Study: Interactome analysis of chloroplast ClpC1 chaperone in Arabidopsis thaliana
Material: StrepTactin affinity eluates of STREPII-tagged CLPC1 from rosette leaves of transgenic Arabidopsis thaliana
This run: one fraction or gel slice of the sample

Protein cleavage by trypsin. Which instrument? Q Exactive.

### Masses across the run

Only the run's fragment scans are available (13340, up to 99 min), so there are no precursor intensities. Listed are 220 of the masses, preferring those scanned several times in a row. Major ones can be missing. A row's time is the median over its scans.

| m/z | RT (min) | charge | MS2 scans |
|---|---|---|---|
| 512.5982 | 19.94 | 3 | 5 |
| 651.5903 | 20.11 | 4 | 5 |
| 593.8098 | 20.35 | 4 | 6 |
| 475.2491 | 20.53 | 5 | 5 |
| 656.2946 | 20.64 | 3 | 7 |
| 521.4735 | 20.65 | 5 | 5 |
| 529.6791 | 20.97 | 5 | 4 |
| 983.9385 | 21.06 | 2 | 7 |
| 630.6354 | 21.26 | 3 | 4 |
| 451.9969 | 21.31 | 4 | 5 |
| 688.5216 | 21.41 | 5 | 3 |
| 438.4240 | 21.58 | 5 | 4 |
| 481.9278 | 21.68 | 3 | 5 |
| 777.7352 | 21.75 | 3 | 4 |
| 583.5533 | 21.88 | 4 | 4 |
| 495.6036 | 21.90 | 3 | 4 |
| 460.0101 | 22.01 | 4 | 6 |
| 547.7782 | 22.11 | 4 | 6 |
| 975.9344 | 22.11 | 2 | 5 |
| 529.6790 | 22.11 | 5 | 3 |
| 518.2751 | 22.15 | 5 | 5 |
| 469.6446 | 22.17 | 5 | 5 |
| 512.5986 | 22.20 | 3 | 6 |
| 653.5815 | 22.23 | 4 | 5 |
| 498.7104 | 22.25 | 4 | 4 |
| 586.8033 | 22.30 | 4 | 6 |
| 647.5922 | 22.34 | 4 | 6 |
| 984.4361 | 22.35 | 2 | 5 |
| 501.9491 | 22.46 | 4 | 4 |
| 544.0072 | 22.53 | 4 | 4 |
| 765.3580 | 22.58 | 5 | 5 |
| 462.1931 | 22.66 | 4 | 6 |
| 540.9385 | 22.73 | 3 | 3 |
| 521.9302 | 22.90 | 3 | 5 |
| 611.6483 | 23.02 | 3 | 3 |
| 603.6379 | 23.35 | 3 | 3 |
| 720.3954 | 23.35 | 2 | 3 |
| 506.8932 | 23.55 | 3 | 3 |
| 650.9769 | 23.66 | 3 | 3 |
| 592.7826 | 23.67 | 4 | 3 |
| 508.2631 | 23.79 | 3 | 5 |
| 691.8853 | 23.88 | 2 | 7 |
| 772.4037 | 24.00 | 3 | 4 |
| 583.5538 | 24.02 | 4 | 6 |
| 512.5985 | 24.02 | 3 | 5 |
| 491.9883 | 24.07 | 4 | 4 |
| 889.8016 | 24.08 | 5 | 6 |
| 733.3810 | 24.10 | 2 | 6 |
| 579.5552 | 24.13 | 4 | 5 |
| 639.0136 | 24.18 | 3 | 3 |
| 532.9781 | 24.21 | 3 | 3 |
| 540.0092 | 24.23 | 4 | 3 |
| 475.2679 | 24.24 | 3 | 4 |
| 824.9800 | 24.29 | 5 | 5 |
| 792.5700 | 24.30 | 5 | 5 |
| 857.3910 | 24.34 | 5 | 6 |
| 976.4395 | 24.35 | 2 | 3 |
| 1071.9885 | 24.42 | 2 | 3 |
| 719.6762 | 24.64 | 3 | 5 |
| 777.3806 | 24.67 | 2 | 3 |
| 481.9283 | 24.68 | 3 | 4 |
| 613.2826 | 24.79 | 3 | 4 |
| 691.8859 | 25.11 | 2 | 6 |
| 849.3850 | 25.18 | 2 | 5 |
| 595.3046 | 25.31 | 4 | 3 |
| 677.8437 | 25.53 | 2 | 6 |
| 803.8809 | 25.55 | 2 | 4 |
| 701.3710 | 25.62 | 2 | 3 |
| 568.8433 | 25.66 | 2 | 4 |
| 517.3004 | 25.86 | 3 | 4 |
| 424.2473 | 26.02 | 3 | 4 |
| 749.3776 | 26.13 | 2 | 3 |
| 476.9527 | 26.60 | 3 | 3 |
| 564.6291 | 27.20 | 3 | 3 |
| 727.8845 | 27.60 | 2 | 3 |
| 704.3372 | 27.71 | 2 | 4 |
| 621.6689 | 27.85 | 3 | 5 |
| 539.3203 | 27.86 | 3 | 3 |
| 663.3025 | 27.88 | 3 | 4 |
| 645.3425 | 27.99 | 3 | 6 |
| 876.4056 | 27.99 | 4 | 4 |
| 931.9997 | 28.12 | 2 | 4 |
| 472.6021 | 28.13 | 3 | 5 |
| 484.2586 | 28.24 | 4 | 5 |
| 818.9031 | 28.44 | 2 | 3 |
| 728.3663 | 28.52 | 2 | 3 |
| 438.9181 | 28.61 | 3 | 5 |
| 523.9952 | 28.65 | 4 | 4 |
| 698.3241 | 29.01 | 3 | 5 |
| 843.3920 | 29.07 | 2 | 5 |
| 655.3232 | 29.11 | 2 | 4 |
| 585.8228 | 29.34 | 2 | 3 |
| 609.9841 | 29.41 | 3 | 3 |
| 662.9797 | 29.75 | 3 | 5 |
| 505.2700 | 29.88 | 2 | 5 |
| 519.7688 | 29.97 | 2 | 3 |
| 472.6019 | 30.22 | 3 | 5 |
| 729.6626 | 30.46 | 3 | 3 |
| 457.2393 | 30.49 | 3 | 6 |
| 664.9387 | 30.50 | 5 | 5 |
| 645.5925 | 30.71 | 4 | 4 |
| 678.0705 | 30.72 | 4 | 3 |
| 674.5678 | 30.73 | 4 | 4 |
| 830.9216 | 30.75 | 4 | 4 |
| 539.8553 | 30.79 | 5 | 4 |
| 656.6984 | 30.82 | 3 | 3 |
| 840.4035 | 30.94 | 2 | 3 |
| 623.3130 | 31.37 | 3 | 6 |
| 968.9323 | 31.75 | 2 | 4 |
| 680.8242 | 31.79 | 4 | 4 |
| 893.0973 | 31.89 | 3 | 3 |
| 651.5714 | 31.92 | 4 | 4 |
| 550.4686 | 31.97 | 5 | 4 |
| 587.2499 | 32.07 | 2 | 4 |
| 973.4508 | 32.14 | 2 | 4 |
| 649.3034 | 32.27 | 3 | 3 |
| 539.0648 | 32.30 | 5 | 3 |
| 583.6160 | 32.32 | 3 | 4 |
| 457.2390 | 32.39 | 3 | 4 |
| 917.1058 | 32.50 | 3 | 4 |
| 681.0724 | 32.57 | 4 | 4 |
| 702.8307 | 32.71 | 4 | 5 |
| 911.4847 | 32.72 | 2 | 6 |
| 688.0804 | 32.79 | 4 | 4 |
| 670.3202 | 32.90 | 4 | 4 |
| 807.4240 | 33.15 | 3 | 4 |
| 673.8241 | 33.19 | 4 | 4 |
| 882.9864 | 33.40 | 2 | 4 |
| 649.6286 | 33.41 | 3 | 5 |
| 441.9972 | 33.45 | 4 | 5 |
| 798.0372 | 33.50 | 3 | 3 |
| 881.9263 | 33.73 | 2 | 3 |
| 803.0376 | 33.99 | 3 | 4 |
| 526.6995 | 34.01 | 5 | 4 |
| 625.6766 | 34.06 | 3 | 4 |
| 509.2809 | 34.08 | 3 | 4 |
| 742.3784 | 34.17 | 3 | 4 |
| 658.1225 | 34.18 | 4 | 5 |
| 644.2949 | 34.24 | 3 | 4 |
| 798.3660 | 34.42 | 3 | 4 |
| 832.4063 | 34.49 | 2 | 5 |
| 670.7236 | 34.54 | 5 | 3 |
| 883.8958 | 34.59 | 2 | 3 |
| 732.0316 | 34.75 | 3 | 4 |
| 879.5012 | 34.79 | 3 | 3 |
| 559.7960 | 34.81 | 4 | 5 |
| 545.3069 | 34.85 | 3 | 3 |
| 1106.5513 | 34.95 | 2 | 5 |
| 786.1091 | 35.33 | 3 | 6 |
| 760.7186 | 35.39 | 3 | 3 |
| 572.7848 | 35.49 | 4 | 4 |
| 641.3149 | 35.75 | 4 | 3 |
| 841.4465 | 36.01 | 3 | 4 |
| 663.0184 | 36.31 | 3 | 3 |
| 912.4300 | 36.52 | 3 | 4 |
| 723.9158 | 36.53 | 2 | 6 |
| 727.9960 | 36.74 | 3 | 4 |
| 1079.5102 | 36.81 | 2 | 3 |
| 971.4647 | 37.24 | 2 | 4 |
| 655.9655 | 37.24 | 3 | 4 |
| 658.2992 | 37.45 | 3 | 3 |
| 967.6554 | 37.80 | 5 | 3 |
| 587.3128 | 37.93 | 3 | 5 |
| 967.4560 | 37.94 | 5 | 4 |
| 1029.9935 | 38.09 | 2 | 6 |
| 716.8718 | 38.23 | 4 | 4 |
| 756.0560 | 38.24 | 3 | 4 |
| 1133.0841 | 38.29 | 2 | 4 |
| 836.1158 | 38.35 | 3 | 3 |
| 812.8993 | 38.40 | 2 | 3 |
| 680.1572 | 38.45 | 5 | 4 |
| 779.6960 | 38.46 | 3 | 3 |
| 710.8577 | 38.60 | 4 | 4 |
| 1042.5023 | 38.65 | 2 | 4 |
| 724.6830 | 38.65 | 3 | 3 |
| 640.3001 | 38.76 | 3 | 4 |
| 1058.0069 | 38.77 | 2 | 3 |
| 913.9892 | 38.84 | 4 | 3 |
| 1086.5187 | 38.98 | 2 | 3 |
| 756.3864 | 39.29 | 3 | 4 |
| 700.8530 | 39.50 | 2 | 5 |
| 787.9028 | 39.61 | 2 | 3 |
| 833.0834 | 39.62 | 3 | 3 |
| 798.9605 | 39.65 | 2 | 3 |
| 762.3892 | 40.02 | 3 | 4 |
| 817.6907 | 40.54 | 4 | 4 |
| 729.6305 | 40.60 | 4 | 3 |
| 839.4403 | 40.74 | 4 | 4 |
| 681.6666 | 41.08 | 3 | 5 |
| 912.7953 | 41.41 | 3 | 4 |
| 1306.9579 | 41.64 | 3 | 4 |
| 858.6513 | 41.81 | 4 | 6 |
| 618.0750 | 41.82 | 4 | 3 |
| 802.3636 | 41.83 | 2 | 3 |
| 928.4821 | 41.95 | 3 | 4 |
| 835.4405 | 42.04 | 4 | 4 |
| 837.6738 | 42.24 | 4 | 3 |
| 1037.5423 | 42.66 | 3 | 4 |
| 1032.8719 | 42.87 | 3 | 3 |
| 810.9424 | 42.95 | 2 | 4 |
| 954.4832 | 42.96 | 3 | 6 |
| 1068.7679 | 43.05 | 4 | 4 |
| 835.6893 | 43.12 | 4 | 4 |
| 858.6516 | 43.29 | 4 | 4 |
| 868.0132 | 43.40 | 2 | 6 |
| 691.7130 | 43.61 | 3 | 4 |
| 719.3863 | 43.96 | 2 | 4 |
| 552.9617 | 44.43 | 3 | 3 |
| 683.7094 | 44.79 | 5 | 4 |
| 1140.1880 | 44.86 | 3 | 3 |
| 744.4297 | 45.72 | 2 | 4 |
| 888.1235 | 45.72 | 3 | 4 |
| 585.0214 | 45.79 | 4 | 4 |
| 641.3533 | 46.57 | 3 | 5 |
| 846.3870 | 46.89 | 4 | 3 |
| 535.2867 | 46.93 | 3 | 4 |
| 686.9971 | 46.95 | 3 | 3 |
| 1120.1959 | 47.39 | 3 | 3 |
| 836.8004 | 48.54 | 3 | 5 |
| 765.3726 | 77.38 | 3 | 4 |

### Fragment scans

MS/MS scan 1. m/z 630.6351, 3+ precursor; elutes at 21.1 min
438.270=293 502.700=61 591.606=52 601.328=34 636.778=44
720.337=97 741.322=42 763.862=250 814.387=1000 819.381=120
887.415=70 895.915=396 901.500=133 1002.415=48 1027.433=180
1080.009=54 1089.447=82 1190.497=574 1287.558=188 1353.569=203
Fragment matches:
y4	438.27
y5 +Y	601.33
y12^2	720.34
y13^2 +S	763.86
y14^2 +T	814.39
y15^2 +Y	895.92
y15-NH3^2	887.42
b11-NH3^2	636.78
Likeliest peptide: VYTSSTSYRDEYPPPK
Confidence: good
Source protein: At4g22010 (SKS4, O65449)

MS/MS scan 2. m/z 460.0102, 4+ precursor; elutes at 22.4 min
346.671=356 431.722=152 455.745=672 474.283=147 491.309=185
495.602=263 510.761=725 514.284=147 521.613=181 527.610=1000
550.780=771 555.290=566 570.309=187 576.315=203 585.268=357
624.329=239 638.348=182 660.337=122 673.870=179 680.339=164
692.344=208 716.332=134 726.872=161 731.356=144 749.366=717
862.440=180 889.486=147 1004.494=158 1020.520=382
Fragment matches:
y5	555.29
y6 +H	692.34
y6^2	346.67
y7 +G	749.37
y8 +I	862.44
y8^2	431.72
y10 +GT	1020.52
y10^2	510.76
y12^2 +NI	624.33
y13^2 +V	673.87
y15^3 +PH	527.61
y16^3 +K	570.31
b4	491.31
y7-H2O	731.36
b4-NH3	474.28
parent-NH3^4	455.75
Likeliest peptide: KKPHVNIGTIGHVDHGK
Confidence: firm
Source protein: Elongation factor Tu, chloroplastic (TUFA, P17745)

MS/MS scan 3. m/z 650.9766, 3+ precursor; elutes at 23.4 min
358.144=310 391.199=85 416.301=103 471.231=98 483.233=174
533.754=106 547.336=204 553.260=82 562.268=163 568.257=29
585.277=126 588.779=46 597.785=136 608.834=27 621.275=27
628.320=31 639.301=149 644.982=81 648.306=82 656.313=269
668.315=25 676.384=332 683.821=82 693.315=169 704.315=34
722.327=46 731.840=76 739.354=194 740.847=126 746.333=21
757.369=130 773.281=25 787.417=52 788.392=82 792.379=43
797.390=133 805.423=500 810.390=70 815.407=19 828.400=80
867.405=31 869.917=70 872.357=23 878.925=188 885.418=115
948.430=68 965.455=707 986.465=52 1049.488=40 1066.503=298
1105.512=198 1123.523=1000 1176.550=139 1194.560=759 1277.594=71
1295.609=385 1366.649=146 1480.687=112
Fragment matches:
y3 +IKR	416.30
y4 +M	547.34
y5 +E	676.38
y6 +E	805.42
y7 +C(cam)	965.46
y7^2	483.23
y8 +T	1066.50
y8^2	533.75
y9 +G	1123.52
y9^2	562.27
y10 +A	1194.56
y10^2	597.79
y11 +T	1295.61
y11^2	648.31
y12 +A	1366.65
y12^2	683.82
y13 +N	1480.69
y13^2	740.85
y14^2 +L	797.39
y15^2 +Y	878.93
b3 +GHY	358.14
b4 +L	471.23
b5 +N	585.28
b6 +A	656.31
b7 +T	757.37
b8 +A	828.40
b9 +G	885.42
b10 +T	986.47
y6-H2O	787.42
y6-NH3	788.39
y7-NH3	948.43
y8-NH3	1049.49
y9-H2O	1105.51
y9-H2O^2	553.26
y10-H2O	1176.55
y10-H2O^2	588.78
y11-H2O	1277.59
y13-H2O^2	731.84
y15-H2O^2	869.92
b5-NH3	568.26
b7-H2O	739.35
b8-H2O	810.39
b9-H2O	867.41
a6	628.32
parent-H2O^3	644.98
YLN internal	391.20
Likeliest peptide: GHYLNATAGTC(cam)EEMIKR
Confidence: tentative
Lower-ranked matches: GHYLNATAGTC(cam)EEMLKR (tentative)
The I/L forms fit the peaks equally well.
Source protein: Ribulose bisphosphate carboxylase large chain (rbcL, O03042) (or a close relative)

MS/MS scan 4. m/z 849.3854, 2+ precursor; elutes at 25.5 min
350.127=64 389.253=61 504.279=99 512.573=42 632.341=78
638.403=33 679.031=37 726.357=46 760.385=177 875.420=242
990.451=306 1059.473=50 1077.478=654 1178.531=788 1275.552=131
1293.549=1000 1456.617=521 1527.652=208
Fragment matches:
y3 +ITR	389.25
y4 +D	504.28
y5 +Q	632.34
y6 +Q	760.39
y7 +D	875.42
y8 +D	990.45
y9 +S	1077.48
y10 +T	1178.53
y11 +D	1293.55
y12 +Y	1456.62
y13 +A	1527.65
y9-H2O	1059.47
y11-H2O	1275.55
Likeliest peptide: GLAYDTSDDQQDITR
Confidence: firm
Source protein: Ribulose bisphosphate carboxylase/oxygenase activase, chloroplastic (RCA, P10896)

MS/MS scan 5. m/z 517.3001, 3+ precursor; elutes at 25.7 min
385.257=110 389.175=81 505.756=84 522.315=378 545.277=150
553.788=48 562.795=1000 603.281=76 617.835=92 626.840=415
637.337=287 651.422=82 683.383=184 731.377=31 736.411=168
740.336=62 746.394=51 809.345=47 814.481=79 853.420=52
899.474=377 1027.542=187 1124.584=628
Fragment matches:
y3 +IPR	385.26
y4 +H	522.32
y5 +D	637.34
y6 +V	736.41
y7 +Y	899.47
y8 +Q	1027.54
y9 +P	1124.58
y9^2	562.80
y10^2 +K	626.84
y11^2 +I	683.38
b6	651.42
b7 +Y	814.48
y8-NH3^2	505.76
y9-H2O^2	553.79
y10-H2O^2	617.84
PQYVD internal	603.28
PQYVDH internal	740.34
Likeliest peptide: AIIKPQYVDHIPR
Confidence: firm
Source protein: ABC transporter E family member 2 (ABCE2, Q8LPJ4)

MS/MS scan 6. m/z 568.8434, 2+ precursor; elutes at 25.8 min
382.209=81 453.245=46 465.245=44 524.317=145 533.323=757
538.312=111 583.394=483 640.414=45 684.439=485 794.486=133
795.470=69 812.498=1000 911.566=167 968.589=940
Fragment matches:
y5	583.39
y6 +T	684.44
y7 +Q	812.50
y8 +V	911.57
y9 +G	968.59
y10^2 +P	533.32
b5	453.25
y7-H2O	794.49
y7-NH3	795.47
y10-H2O^2	524.32
PGVQ internal	382.21
Likeliest peptide: APGVQTPVIVR
Confidence: firm
Source protein: Catalase-3 (CAT3, Q42547) (or a close relative)

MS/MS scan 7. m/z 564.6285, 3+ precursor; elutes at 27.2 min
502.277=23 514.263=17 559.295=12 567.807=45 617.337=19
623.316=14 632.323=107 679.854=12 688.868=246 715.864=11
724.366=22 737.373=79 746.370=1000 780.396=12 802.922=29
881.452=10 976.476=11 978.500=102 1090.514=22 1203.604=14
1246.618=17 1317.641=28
Fragment matches:
y5	617.34
y6 +Y	780.40
y7 +T	881.45
y8 +P	978.50
y9^2 +R	567.81
y10^2 +E	632.32
y11^2 +I	688.87
y12^2 +D	746.37
y13^2 +L	802.92
y9-NH3^2	559.30
y10-NH3	1246.62
y10-H2O^2	623.32
y11-H2O^2	679.85
y12-H2O^2	737.37
DIER internal	514.26
Likeliest peptide: SLDIERPTYTNLNR
Confidence: firm
Source protein: Tubulin alpha-5 chain (TUBA5, B9DHQ0)

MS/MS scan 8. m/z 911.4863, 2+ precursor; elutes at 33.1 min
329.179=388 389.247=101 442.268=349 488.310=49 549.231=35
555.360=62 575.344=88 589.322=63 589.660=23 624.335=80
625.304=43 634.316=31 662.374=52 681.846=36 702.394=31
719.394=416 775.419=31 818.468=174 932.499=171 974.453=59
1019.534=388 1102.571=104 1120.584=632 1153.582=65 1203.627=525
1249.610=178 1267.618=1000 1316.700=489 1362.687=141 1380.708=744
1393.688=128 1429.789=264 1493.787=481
Fragment matches:
y3 +IEK	389.25
y4 +V	488.31
y5 +S	575.34
y6 +S	662.37
y7 +G	719.39
y8 +V	818.47
y9 +N	932.50
y10 +S	1019.53
y11 +T	1120.58
y12 +M(ox)	1267.62
y12^2	634.32
y13 +I	1380.71
y14 +L	1493.79
b3 +NTL	329.18
b4 +L	442.27
b5 +I	555.36
b6 +M(ox)	702.39
y11-H2O	1102.57
y12-CH4SO	1203.63
y12-H2O	1249.61
y12-H2O^2	625.30
y13-H2O	1362.69
y13-H2O^2	681.85
y14-CH4SO	1429.79
Likeliest peptide: NTLLIM(ox)TSNVGSSVIEK
Confidence: firm
Source protein: Chaperone protein ClpC1, chloroplastic (CLPC1, Q9FI56) (or a close relative)

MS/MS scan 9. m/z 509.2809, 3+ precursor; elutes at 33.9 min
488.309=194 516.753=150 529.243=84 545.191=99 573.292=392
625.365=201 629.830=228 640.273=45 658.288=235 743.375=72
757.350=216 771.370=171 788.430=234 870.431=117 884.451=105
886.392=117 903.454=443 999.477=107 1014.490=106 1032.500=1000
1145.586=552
Fragment matches:
y4	488.31
y5 +H	625.37
y6 +Y	788.43
y7 +D	903.45
y8 +E	1032.50
y8^2	516.75
y9 +L	1145.59
y9^2	573.29
y10^2 +L	629.83
y8-H2O	1014.49
DYHL internal	529.24
Likeliest peptide: GPILLEDYHLVEK
Confidence: firm
Source protein: Catalase-2 (CAT2, P25819)

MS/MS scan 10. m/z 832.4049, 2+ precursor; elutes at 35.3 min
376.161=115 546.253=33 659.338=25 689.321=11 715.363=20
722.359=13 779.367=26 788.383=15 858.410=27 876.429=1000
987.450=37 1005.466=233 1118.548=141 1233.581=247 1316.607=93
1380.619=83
Fragment matches:
y6	722.36
y7 +G	779.37
y8 +P	876.43
y9 +E	1005.47
y10 +L	1118.55
y11 +D	1233.58
y12 +M(ox)	1380.62
b5	546.25
b6 +L	659.34
b7 +E	788.38
y8-H2O	858.41
y9-H2O	987.45
y12-CH4SO	1316.61
Likeliest peptide: AVLM(ox)DLEPGTMDSLR
Confidence: tentative
Lower-ranked matches: AVLM(ox)DLEPGTMDSIR (tentative)
The I/L forms fit the peaks equally well.
Source protein: Tubulin beta-4 chain (TUBB4, P24636) (or a close relative)

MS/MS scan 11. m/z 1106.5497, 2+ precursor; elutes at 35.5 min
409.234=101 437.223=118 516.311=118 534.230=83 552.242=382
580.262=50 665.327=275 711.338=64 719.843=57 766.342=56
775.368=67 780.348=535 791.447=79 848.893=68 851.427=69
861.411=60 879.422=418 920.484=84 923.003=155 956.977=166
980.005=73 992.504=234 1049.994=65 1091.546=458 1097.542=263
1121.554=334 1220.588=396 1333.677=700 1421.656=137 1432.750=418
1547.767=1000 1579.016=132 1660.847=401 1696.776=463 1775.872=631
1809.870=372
Fragment matches:
y5	516.31
y7 +QF	791.45
y8 +E	920.48
y10 +GN	1091.55
y11 +E	1220.59
y12 +L	1333.68
y13 +V	1432.75
y14 +D	1547.77
y15 +I	1660.85
y16 +N(deam)	1775.87
y17^2 +H	956.98
y19^2 +GE	1049.99
b4	437.22
b5 +N(deam)	552.24
b6 +I	665.33
b7 +D	780.35
b8 +V	879.42
b9 +L	992.50
b10 +E	1121.55
b13 +GNE	1421.66
b13^2	711.34
b14^2 +Q	775.37
b15 +F	1696.78
b15^2	848.89
b16 +I	1809.87
b5-H2O	534.23
b8-H2O	861.41
b14-H2O^2	766.34
a8	851.43
parent-H2O^2	1097.54
Likeliest peptide: LGEHN(deam)IDVLEGNEQFINAAK
Confidence: firm
Source protein: Trypsin (P00761, Sus scrofa), a common contaminant

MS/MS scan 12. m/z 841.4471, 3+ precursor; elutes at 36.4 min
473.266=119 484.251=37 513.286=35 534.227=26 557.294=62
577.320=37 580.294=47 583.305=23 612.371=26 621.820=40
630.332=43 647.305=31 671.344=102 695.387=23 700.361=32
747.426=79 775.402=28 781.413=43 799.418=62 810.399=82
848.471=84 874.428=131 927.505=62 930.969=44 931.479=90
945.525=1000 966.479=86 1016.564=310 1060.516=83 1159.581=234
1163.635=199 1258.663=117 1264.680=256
Fragment matches:
y5	577.32
y7 +GL	747.43
y8 +T	848.47
y9 +P	945.53
y9^2	473.27
y10 +A	1016.56
y11 +F	1163.64
y12 +T	1264.68
b5	534.23
b6 +I	647.31
b7 +K	775.40
b10 +PGM	1060.52
b11 +V	1159.58
b11^2	580.29
b12 +V	1258.66
y9-H2O	927.51
b6-CH4SO	583.31
b13-H2O^2	671.34
Likeliest peptide: VETGM(ox)IKPGMVVTFAPTGLTTEVK
Confidence: firm
Source protein: Elongation factor 1-alpha 1 (A1, P0DH99)

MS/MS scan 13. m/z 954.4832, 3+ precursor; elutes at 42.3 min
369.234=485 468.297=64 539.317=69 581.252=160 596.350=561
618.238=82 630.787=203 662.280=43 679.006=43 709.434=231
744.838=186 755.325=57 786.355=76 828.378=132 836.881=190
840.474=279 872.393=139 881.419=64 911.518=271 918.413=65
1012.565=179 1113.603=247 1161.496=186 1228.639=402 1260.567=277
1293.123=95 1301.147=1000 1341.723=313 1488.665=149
Fragment matches:
y4	468.30
y6 +GA	596.35
y7 +L	709.43
y8 +M	840.47
y9 +A	911.52
y10 +T	1012.57
y11 +T	1113.60
y12 +D	1228.64
y13 +L	1341.72
y24^2	1301.15
Likeliest peptide: FIPSNTFAHYDQVLDTTAMLGAVPPR
Confidence: good
Source protein: 5-methyltetrahydropteroyltriglutamate--homocysteine methyltransferase 1 (MS1, O50008)

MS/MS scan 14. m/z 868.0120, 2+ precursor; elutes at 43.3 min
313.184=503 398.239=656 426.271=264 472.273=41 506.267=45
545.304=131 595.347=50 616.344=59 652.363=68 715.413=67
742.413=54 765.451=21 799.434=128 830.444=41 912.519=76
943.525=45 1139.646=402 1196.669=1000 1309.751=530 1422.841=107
Fragment matches:
y4	398.24
y5 +F	545.30
y6 +A	616.34
y7 +V	715.41
y8 +D	830.44
y9 +L	943.53
y11 +PV	1139.65
y12 +G	1196.67
y13 +I	1309.75
y14 +I	1422.84
b3 +IAQ	313.18
b4 +I	426.27
PVLDVA internal	595.35
Likeliest peptide: IAQIIGPVLDVAFPPGK
Confidence: firm
Source protein: ATP synthase subunit beta, chloroplastic (atpB, P19366)

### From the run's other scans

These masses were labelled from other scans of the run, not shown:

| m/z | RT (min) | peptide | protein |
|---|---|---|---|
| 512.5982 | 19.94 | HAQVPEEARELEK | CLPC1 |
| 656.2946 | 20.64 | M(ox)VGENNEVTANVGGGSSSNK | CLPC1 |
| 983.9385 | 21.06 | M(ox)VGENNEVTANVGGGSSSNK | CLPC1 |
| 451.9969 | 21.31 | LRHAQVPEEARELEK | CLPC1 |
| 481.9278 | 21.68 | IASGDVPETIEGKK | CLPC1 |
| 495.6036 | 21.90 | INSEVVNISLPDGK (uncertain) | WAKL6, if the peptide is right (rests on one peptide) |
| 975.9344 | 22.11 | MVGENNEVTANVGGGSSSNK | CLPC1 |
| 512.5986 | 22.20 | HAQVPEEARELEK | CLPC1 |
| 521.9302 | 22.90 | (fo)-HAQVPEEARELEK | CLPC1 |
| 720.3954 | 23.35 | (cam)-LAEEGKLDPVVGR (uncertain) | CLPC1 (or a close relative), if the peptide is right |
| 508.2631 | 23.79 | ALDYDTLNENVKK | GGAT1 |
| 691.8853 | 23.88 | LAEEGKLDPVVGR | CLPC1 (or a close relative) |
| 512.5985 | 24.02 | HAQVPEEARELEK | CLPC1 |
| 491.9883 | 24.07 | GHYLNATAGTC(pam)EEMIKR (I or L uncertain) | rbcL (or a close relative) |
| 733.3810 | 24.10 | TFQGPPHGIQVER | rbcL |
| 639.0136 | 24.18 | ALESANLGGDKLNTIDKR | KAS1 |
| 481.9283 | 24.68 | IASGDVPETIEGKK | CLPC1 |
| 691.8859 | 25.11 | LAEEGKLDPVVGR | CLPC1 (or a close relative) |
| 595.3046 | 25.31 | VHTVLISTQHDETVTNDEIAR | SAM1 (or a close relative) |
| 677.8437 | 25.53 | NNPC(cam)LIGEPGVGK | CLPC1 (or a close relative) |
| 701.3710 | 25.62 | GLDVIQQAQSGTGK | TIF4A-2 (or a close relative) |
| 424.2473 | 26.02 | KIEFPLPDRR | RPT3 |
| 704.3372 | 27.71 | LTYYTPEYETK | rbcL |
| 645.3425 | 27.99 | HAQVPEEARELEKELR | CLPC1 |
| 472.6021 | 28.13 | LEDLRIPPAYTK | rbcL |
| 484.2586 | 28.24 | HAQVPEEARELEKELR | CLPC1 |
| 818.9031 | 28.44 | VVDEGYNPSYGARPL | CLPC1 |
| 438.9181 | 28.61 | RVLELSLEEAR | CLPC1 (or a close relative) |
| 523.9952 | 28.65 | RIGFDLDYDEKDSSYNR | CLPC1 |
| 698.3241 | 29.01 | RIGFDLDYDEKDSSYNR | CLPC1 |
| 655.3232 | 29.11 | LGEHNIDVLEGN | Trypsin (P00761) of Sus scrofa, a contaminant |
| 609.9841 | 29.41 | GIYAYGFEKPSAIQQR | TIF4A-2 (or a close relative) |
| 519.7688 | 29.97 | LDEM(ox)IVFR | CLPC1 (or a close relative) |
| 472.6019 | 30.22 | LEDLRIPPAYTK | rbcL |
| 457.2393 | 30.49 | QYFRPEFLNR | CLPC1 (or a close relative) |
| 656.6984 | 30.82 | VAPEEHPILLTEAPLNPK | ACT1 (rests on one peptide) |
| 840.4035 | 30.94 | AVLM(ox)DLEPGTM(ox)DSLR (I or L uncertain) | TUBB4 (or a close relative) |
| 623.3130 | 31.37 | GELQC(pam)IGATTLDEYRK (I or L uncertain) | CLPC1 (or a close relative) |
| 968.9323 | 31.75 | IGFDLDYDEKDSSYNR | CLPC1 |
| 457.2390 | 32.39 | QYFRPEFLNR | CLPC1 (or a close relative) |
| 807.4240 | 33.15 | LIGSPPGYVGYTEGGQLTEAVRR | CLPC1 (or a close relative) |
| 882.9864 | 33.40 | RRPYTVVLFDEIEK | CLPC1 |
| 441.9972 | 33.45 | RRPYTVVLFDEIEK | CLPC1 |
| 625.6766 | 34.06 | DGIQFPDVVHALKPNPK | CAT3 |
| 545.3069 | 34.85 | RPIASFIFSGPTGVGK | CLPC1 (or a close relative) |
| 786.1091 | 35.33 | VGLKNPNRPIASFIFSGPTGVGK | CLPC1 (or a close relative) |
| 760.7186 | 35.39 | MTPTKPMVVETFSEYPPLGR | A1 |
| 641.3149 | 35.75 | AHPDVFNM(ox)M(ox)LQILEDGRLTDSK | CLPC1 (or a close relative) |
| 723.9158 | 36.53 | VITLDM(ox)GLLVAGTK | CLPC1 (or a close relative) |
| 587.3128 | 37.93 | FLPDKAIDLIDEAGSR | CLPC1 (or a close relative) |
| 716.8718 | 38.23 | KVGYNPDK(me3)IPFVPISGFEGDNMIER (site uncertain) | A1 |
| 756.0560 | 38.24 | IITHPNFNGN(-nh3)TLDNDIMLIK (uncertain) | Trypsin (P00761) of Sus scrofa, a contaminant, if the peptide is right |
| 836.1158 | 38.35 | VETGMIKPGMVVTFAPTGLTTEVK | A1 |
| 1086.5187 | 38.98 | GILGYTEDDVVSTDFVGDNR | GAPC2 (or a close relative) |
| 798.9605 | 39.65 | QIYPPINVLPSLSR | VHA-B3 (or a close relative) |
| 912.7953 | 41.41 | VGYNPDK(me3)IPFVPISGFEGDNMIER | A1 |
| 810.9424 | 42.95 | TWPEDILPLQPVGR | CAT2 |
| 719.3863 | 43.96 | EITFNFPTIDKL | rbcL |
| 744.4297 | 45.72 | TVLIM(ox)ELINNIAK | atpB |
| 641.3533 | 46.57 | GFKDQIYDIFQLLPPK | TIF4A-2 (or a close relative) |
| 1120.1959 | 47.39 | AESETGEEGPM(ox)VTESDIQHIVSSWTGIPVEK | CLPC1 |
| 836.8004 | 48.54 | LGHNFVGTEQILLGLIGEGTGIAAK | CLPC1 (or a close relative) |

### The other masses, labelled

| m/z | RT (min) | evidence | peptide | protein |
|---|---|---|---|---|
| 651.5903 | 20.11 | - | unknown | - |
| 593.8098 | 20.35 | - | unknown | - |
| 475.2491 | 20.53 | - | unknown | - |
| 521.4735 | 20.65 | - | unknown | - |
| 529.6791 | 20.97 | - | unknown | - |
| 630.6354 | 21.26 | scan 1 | VYTSSTSYRDEYPPPK | SKS4 |
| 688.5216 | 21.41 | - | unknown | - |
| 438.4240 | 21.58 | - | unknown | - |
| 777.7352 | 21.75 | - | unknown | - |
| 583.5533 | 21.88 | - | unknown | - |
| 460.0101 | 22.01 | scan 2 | KKPHVNIGTIGHVDHGK | TUFA |
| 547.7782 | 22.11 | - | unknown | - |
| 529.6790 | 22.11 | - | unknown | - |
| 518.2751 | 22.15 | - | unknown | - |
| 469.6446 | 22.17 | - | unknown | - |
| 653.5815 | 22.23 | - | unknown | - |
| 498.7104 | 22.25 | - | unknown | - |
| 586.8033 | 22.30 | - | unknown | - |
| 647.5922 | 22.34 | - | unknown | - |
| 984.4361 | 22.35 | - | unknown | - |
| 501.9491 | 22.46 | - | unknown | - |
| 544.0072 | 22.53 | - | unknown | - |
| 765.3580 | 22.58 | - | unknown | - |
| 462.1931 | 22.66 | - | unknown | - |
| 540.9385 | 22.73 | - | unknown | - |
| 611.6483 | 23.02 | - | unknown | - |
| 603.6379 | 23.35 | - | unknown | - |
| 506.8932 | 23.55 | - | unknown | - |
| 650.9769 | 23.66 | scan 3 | GHYLNATAGTC(cam)EEMIKR (I or L uncertain) | rbcL (or a close relative) |
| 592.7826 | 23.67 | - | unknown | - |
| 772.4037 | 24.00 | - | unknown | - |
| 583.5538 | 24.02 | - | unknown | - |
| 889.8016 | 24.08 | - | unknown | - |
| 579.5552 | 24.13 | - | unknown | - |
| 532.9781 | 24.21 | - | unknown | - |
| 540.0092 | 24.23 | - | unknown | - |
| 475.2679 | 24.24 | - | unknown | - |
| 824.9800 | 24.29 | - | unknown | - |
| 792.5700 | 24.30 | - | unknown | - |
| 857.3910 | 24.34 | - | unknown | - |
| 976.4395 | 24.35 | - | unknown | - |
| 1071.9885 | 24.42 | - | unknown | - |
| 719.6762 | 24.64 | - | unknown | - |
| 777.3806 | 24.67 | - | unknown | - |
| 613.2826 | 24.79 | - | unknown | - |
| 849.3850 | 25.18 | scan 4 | GLAYDTSDDQQDITR | RCA |
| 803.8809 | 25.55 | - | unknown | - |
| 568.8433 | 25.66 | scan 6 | APGVQTPVIVR | CAT3 (or a close relative) |
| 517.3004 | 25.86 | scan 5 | AIIKPQYVDHIPR | ABCE2 |
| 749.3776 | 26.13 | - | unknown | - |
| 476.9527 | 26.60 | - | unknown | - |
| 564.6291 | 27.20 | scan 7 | SLDIERPTYTNLNR | TUBA5 |
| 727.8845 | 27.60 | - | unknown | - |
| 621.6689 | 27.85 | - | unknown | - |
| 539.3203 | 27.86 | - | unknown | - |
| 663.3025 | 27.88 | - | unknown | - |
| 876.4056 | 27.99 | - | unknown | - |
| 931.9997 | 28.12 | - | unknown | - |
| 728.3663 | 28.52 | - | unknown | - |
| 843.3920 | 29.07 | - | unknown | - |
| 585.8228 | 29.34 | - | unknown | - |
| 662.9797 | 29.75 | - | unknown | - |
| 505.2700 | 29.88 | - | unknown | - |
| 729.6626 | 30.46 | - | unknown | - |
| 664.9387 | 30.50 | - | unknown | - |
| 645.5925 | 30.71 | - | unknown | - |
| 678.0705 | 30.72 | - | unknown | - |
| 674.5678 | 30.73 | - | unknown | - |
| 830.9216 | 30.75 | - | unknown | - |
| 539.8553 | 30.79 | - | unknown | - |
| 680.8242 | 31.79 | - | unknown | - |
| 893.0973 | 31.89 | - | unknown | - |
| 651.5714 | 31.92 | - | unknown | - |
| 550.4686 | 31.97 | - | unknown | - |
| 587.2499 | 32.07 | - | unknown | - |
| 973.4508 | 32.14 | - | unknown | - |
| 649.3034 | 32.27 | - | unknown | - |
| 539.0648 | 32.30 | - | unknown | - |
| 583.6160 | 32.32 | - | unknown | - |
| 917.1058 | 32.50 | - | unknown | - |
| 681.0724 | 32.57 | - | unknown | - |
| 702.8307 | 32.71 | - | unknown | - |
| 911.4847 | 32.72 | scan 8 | NTLLIM(ox)TSNVGSSVIEK | CLPC1 (or a close relative) |
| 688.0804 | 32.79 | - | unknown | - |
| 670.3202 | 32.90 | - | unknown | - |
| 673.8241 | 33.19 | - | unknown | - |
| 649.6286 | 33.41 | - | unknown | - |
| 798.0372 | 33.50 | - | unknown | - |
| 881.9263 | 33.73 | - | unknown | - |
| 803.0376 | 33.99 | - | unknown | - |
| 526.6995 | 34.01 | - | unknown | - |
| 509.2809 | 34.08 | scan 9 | GPILLEDYHLVEK | CAT2 |
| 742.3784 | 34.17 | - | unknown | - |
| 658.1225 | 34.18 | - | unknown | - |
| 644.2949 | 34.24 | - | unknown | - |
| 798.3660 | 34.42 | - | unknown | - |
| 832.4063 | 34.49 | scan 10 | AVLM(ox)DLEPGTMDSLR (I or L uncertain) | TUBB4 (or a close relative) |
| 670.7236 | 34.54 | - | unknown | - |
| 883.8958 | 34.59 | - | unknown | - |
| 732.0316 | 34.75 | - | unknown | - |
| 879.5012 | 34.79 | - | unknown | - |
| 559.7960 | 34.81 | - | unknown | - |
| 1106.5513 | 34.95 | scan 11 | LGEHN(deam)IDVLEGNEQFINAAK | Trypsin (P00761) of Sus scrofa, a contaminant |
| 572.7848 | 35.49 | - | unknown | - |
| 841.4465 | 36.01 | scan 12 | VETGM(ox)IKPGMVVTFAPTGLTTEVK | A1 |
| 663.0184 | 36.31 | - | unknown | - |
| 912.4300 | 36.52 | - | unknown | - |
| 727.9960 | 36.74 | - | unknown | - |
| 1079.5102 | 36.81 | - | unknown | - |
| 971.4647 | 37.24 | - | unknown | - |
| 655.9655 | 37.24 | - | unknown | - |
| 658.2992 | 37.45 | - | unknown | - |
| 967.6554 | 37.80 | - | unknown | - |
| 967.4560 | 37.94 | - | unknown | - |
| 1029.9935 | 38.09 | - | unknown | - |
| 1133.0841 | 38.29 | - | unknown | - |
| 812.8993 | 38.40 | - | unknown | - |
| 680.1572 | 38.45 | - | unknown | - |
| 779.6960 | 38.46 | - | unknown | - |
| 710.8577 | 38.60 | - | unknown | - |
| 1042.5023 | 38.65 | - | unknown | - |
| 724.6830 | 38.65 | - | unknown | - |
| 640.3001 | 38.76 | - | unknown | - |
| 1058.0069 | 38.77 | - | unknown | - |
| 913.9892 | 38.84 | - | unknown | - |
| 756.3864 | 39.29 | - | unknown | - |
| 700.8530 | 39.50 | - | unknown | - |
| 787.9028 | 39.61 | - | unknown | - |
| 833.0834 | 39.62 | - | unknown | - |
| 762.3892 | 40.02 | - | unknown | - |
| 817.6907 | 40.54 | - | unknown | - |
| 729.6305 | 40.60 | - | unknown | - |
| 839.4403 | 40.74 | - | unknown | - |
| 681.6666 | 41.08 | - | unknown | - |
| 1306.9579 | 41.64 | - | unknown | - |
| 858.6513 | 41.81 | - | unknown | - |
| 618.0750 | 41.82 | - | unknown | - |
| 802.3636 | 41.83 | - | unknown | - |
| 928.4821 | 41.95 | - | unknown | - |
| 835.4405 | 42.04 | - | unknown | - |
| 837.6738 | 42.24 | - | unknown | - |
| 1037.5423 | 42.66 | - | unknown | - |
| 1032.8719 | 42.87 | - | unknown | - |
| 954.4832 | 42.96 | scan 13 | FIPSNTFAHYDQVLDTTAMLGAVPPR | MS1 |
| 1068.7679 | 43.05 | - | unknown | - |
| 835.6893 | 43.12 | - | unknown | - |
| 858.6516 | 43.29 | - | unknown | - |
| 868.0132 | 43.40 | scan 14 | IAQIIGPVLDVAFPPGK | atpB |
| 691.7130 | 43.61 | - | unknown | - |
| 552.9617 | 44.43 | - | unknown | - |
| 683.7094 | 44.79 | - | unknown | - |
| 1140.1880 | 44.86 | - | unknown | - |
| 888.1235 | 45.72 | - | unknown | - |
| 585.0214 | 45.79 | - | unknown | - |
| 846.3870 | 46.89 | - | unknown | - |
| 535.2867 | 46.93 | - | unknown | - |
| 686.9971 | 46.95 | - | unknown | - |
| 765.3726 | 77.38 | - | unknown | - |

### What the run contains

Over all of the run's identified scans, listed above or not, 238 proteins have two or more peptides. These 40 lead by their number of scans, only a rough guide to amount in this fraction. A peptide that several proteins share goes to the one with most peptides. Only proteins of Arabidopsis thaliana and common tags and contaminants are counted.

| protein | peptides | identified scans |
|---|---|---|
| Chaperone protein ClpC1, chloroplastic (CLPC1, Q9FI56) | 121 | 1383 |
| Trypsin (P00761, Sus scrofa), a common contaminant | 23 | 156 |
| Ribulose bisphosphate carboxylase large chain (rbcL, O03042) | 30 | 139 |
| Ribulose bisphosphate carboxylase/oxygenase activase, chloroplastic (RCA, P10896) | 16 | 51 |
| Elongation factor 1-alpha 1 (A1, P0DH99) | 17 | 48 |
| Tubulin beta-4 chain (TUBB4, P24636) | 20 | 47 |
| ATP synthase subunit beta, chloroplastic (atpB, P19366) | 17 | 46 |
| Catalase-3 (CAT3, Q42547) | 13 | 46 |
| 5-methyltetrahydropteroyltriglutamate--homocysteine methyltransferase 1 (MS1, O50008) | 14 | 42 |
| Tubulin alpha-2 chain (TUBA2, B9DGT7) | 16 | 40 |
| ATP synthase subunit alpha, chloroplastic (atpA, P56757) | 14 | 37 |
| Polyadenylate-binding protein RBP47A (RBP47A, F4I3B3) | 9 | 37 |
| Eukaryotic initiation factor 4A-2 (TIF4A-2, P41377) | 14 | 33 |
| Glutamate--glyoxylate aminotransferase 1 (GGAT1, Q9LR30) | 16 | 30 |
| Beta-amylase 3, chloroplastic (BAM3, O23553) | 15 | 30 |
| V-type proton ATPase subunit B3 (VHA-B3, Q8W4E2) (or a close relative) | 12 | 29 |
| Biotin carboxylase, chloroplastic (CAC2, O04983) | 15 | 24 |
| Heat shock protein 90-5, chloroplastic (HSP90-5, Q9SIF2) | 16 | 23 |
| At4g22010 (SKS4, O65449) | 10 | 23 |
| Heat shock 70 kDa protein 6, chloroplastic (HSP70-6, Q9STW6) | 16 | 22 |
| Heat shock 70 kDa protein 1 (HSP70-1, P22953) | 13 | 21 |
| Elongation factor Tu, chloroplastic (TUFA, P17745) | 9 | 21 |
| Transketolase-1, chloroplastic (TKL-1, Q8RWV0) | 12 | 18 |
| Bifunctional enolase 2/transcriptional activator (ENO2, P25696) | 11 | 18 |
| 26S proteasome regulatory subunit 4 homolog A (RPT2A, Q9SZD4) (or a close relative) | 10 | 17 |
| ATP synthase subunit beta-1, mitochondrial (At5g08670, P83483) (or a close relative) | 9 | 17 |
| Adenosylhomocysteinase 1 (SAHH1, O23255) | 12 | 16 |
| Chaperonin 60 subunit beta 1, chloroplastic (CPN60B1, P21240) | 10 | 16 |
| 26S proteasome regulatory subunit 6B homolog (RPT3, Q9SEI4) | 9 | 16 |
| DEAD-box ATP-dependent RNA helicase 37 (RH37, Q84W89) | 13 | 15 |
| Acetyl-coenzyme A carboxylase carboxyl transferase subunit alpha, chloroplastic (CAC3, Q9LD43) | 13 | 15 |
| UDP-glucose 6-dehydrogenase 2 (UGD2, Q9LIA8) | 11 | 15 |
| Subtilisin-like protease SBT1.7 (SBT1.7, O65351) | 11 | 15 |
| Flocculation protein (DUF1296) (At3g07660, Q0WUY5) | 9 | 15 |
| Tubulin beta-5 chain (TUBB5, P29513) | 8 | 15 |
| Trigger factor-like protein TIG, Chloroplastic (TIG, Q8S9L5) | 11 | 14 |
| Glucose-1-phosphate adenylyltransferase large subunit 1, chloroplastic (ADG2, P55229) | 7 | 14 |
| Elongation factor 2 (LOS1, Q9ASR1) | 10 | 13 |
| Delta-1-pyrroline-5-carboxylate synthase A (P5CSA, P54887) | 9 | 13 |
| ABC transporter E family member 2 (ABCE2, Q8LPJ4) | 6 | 13 |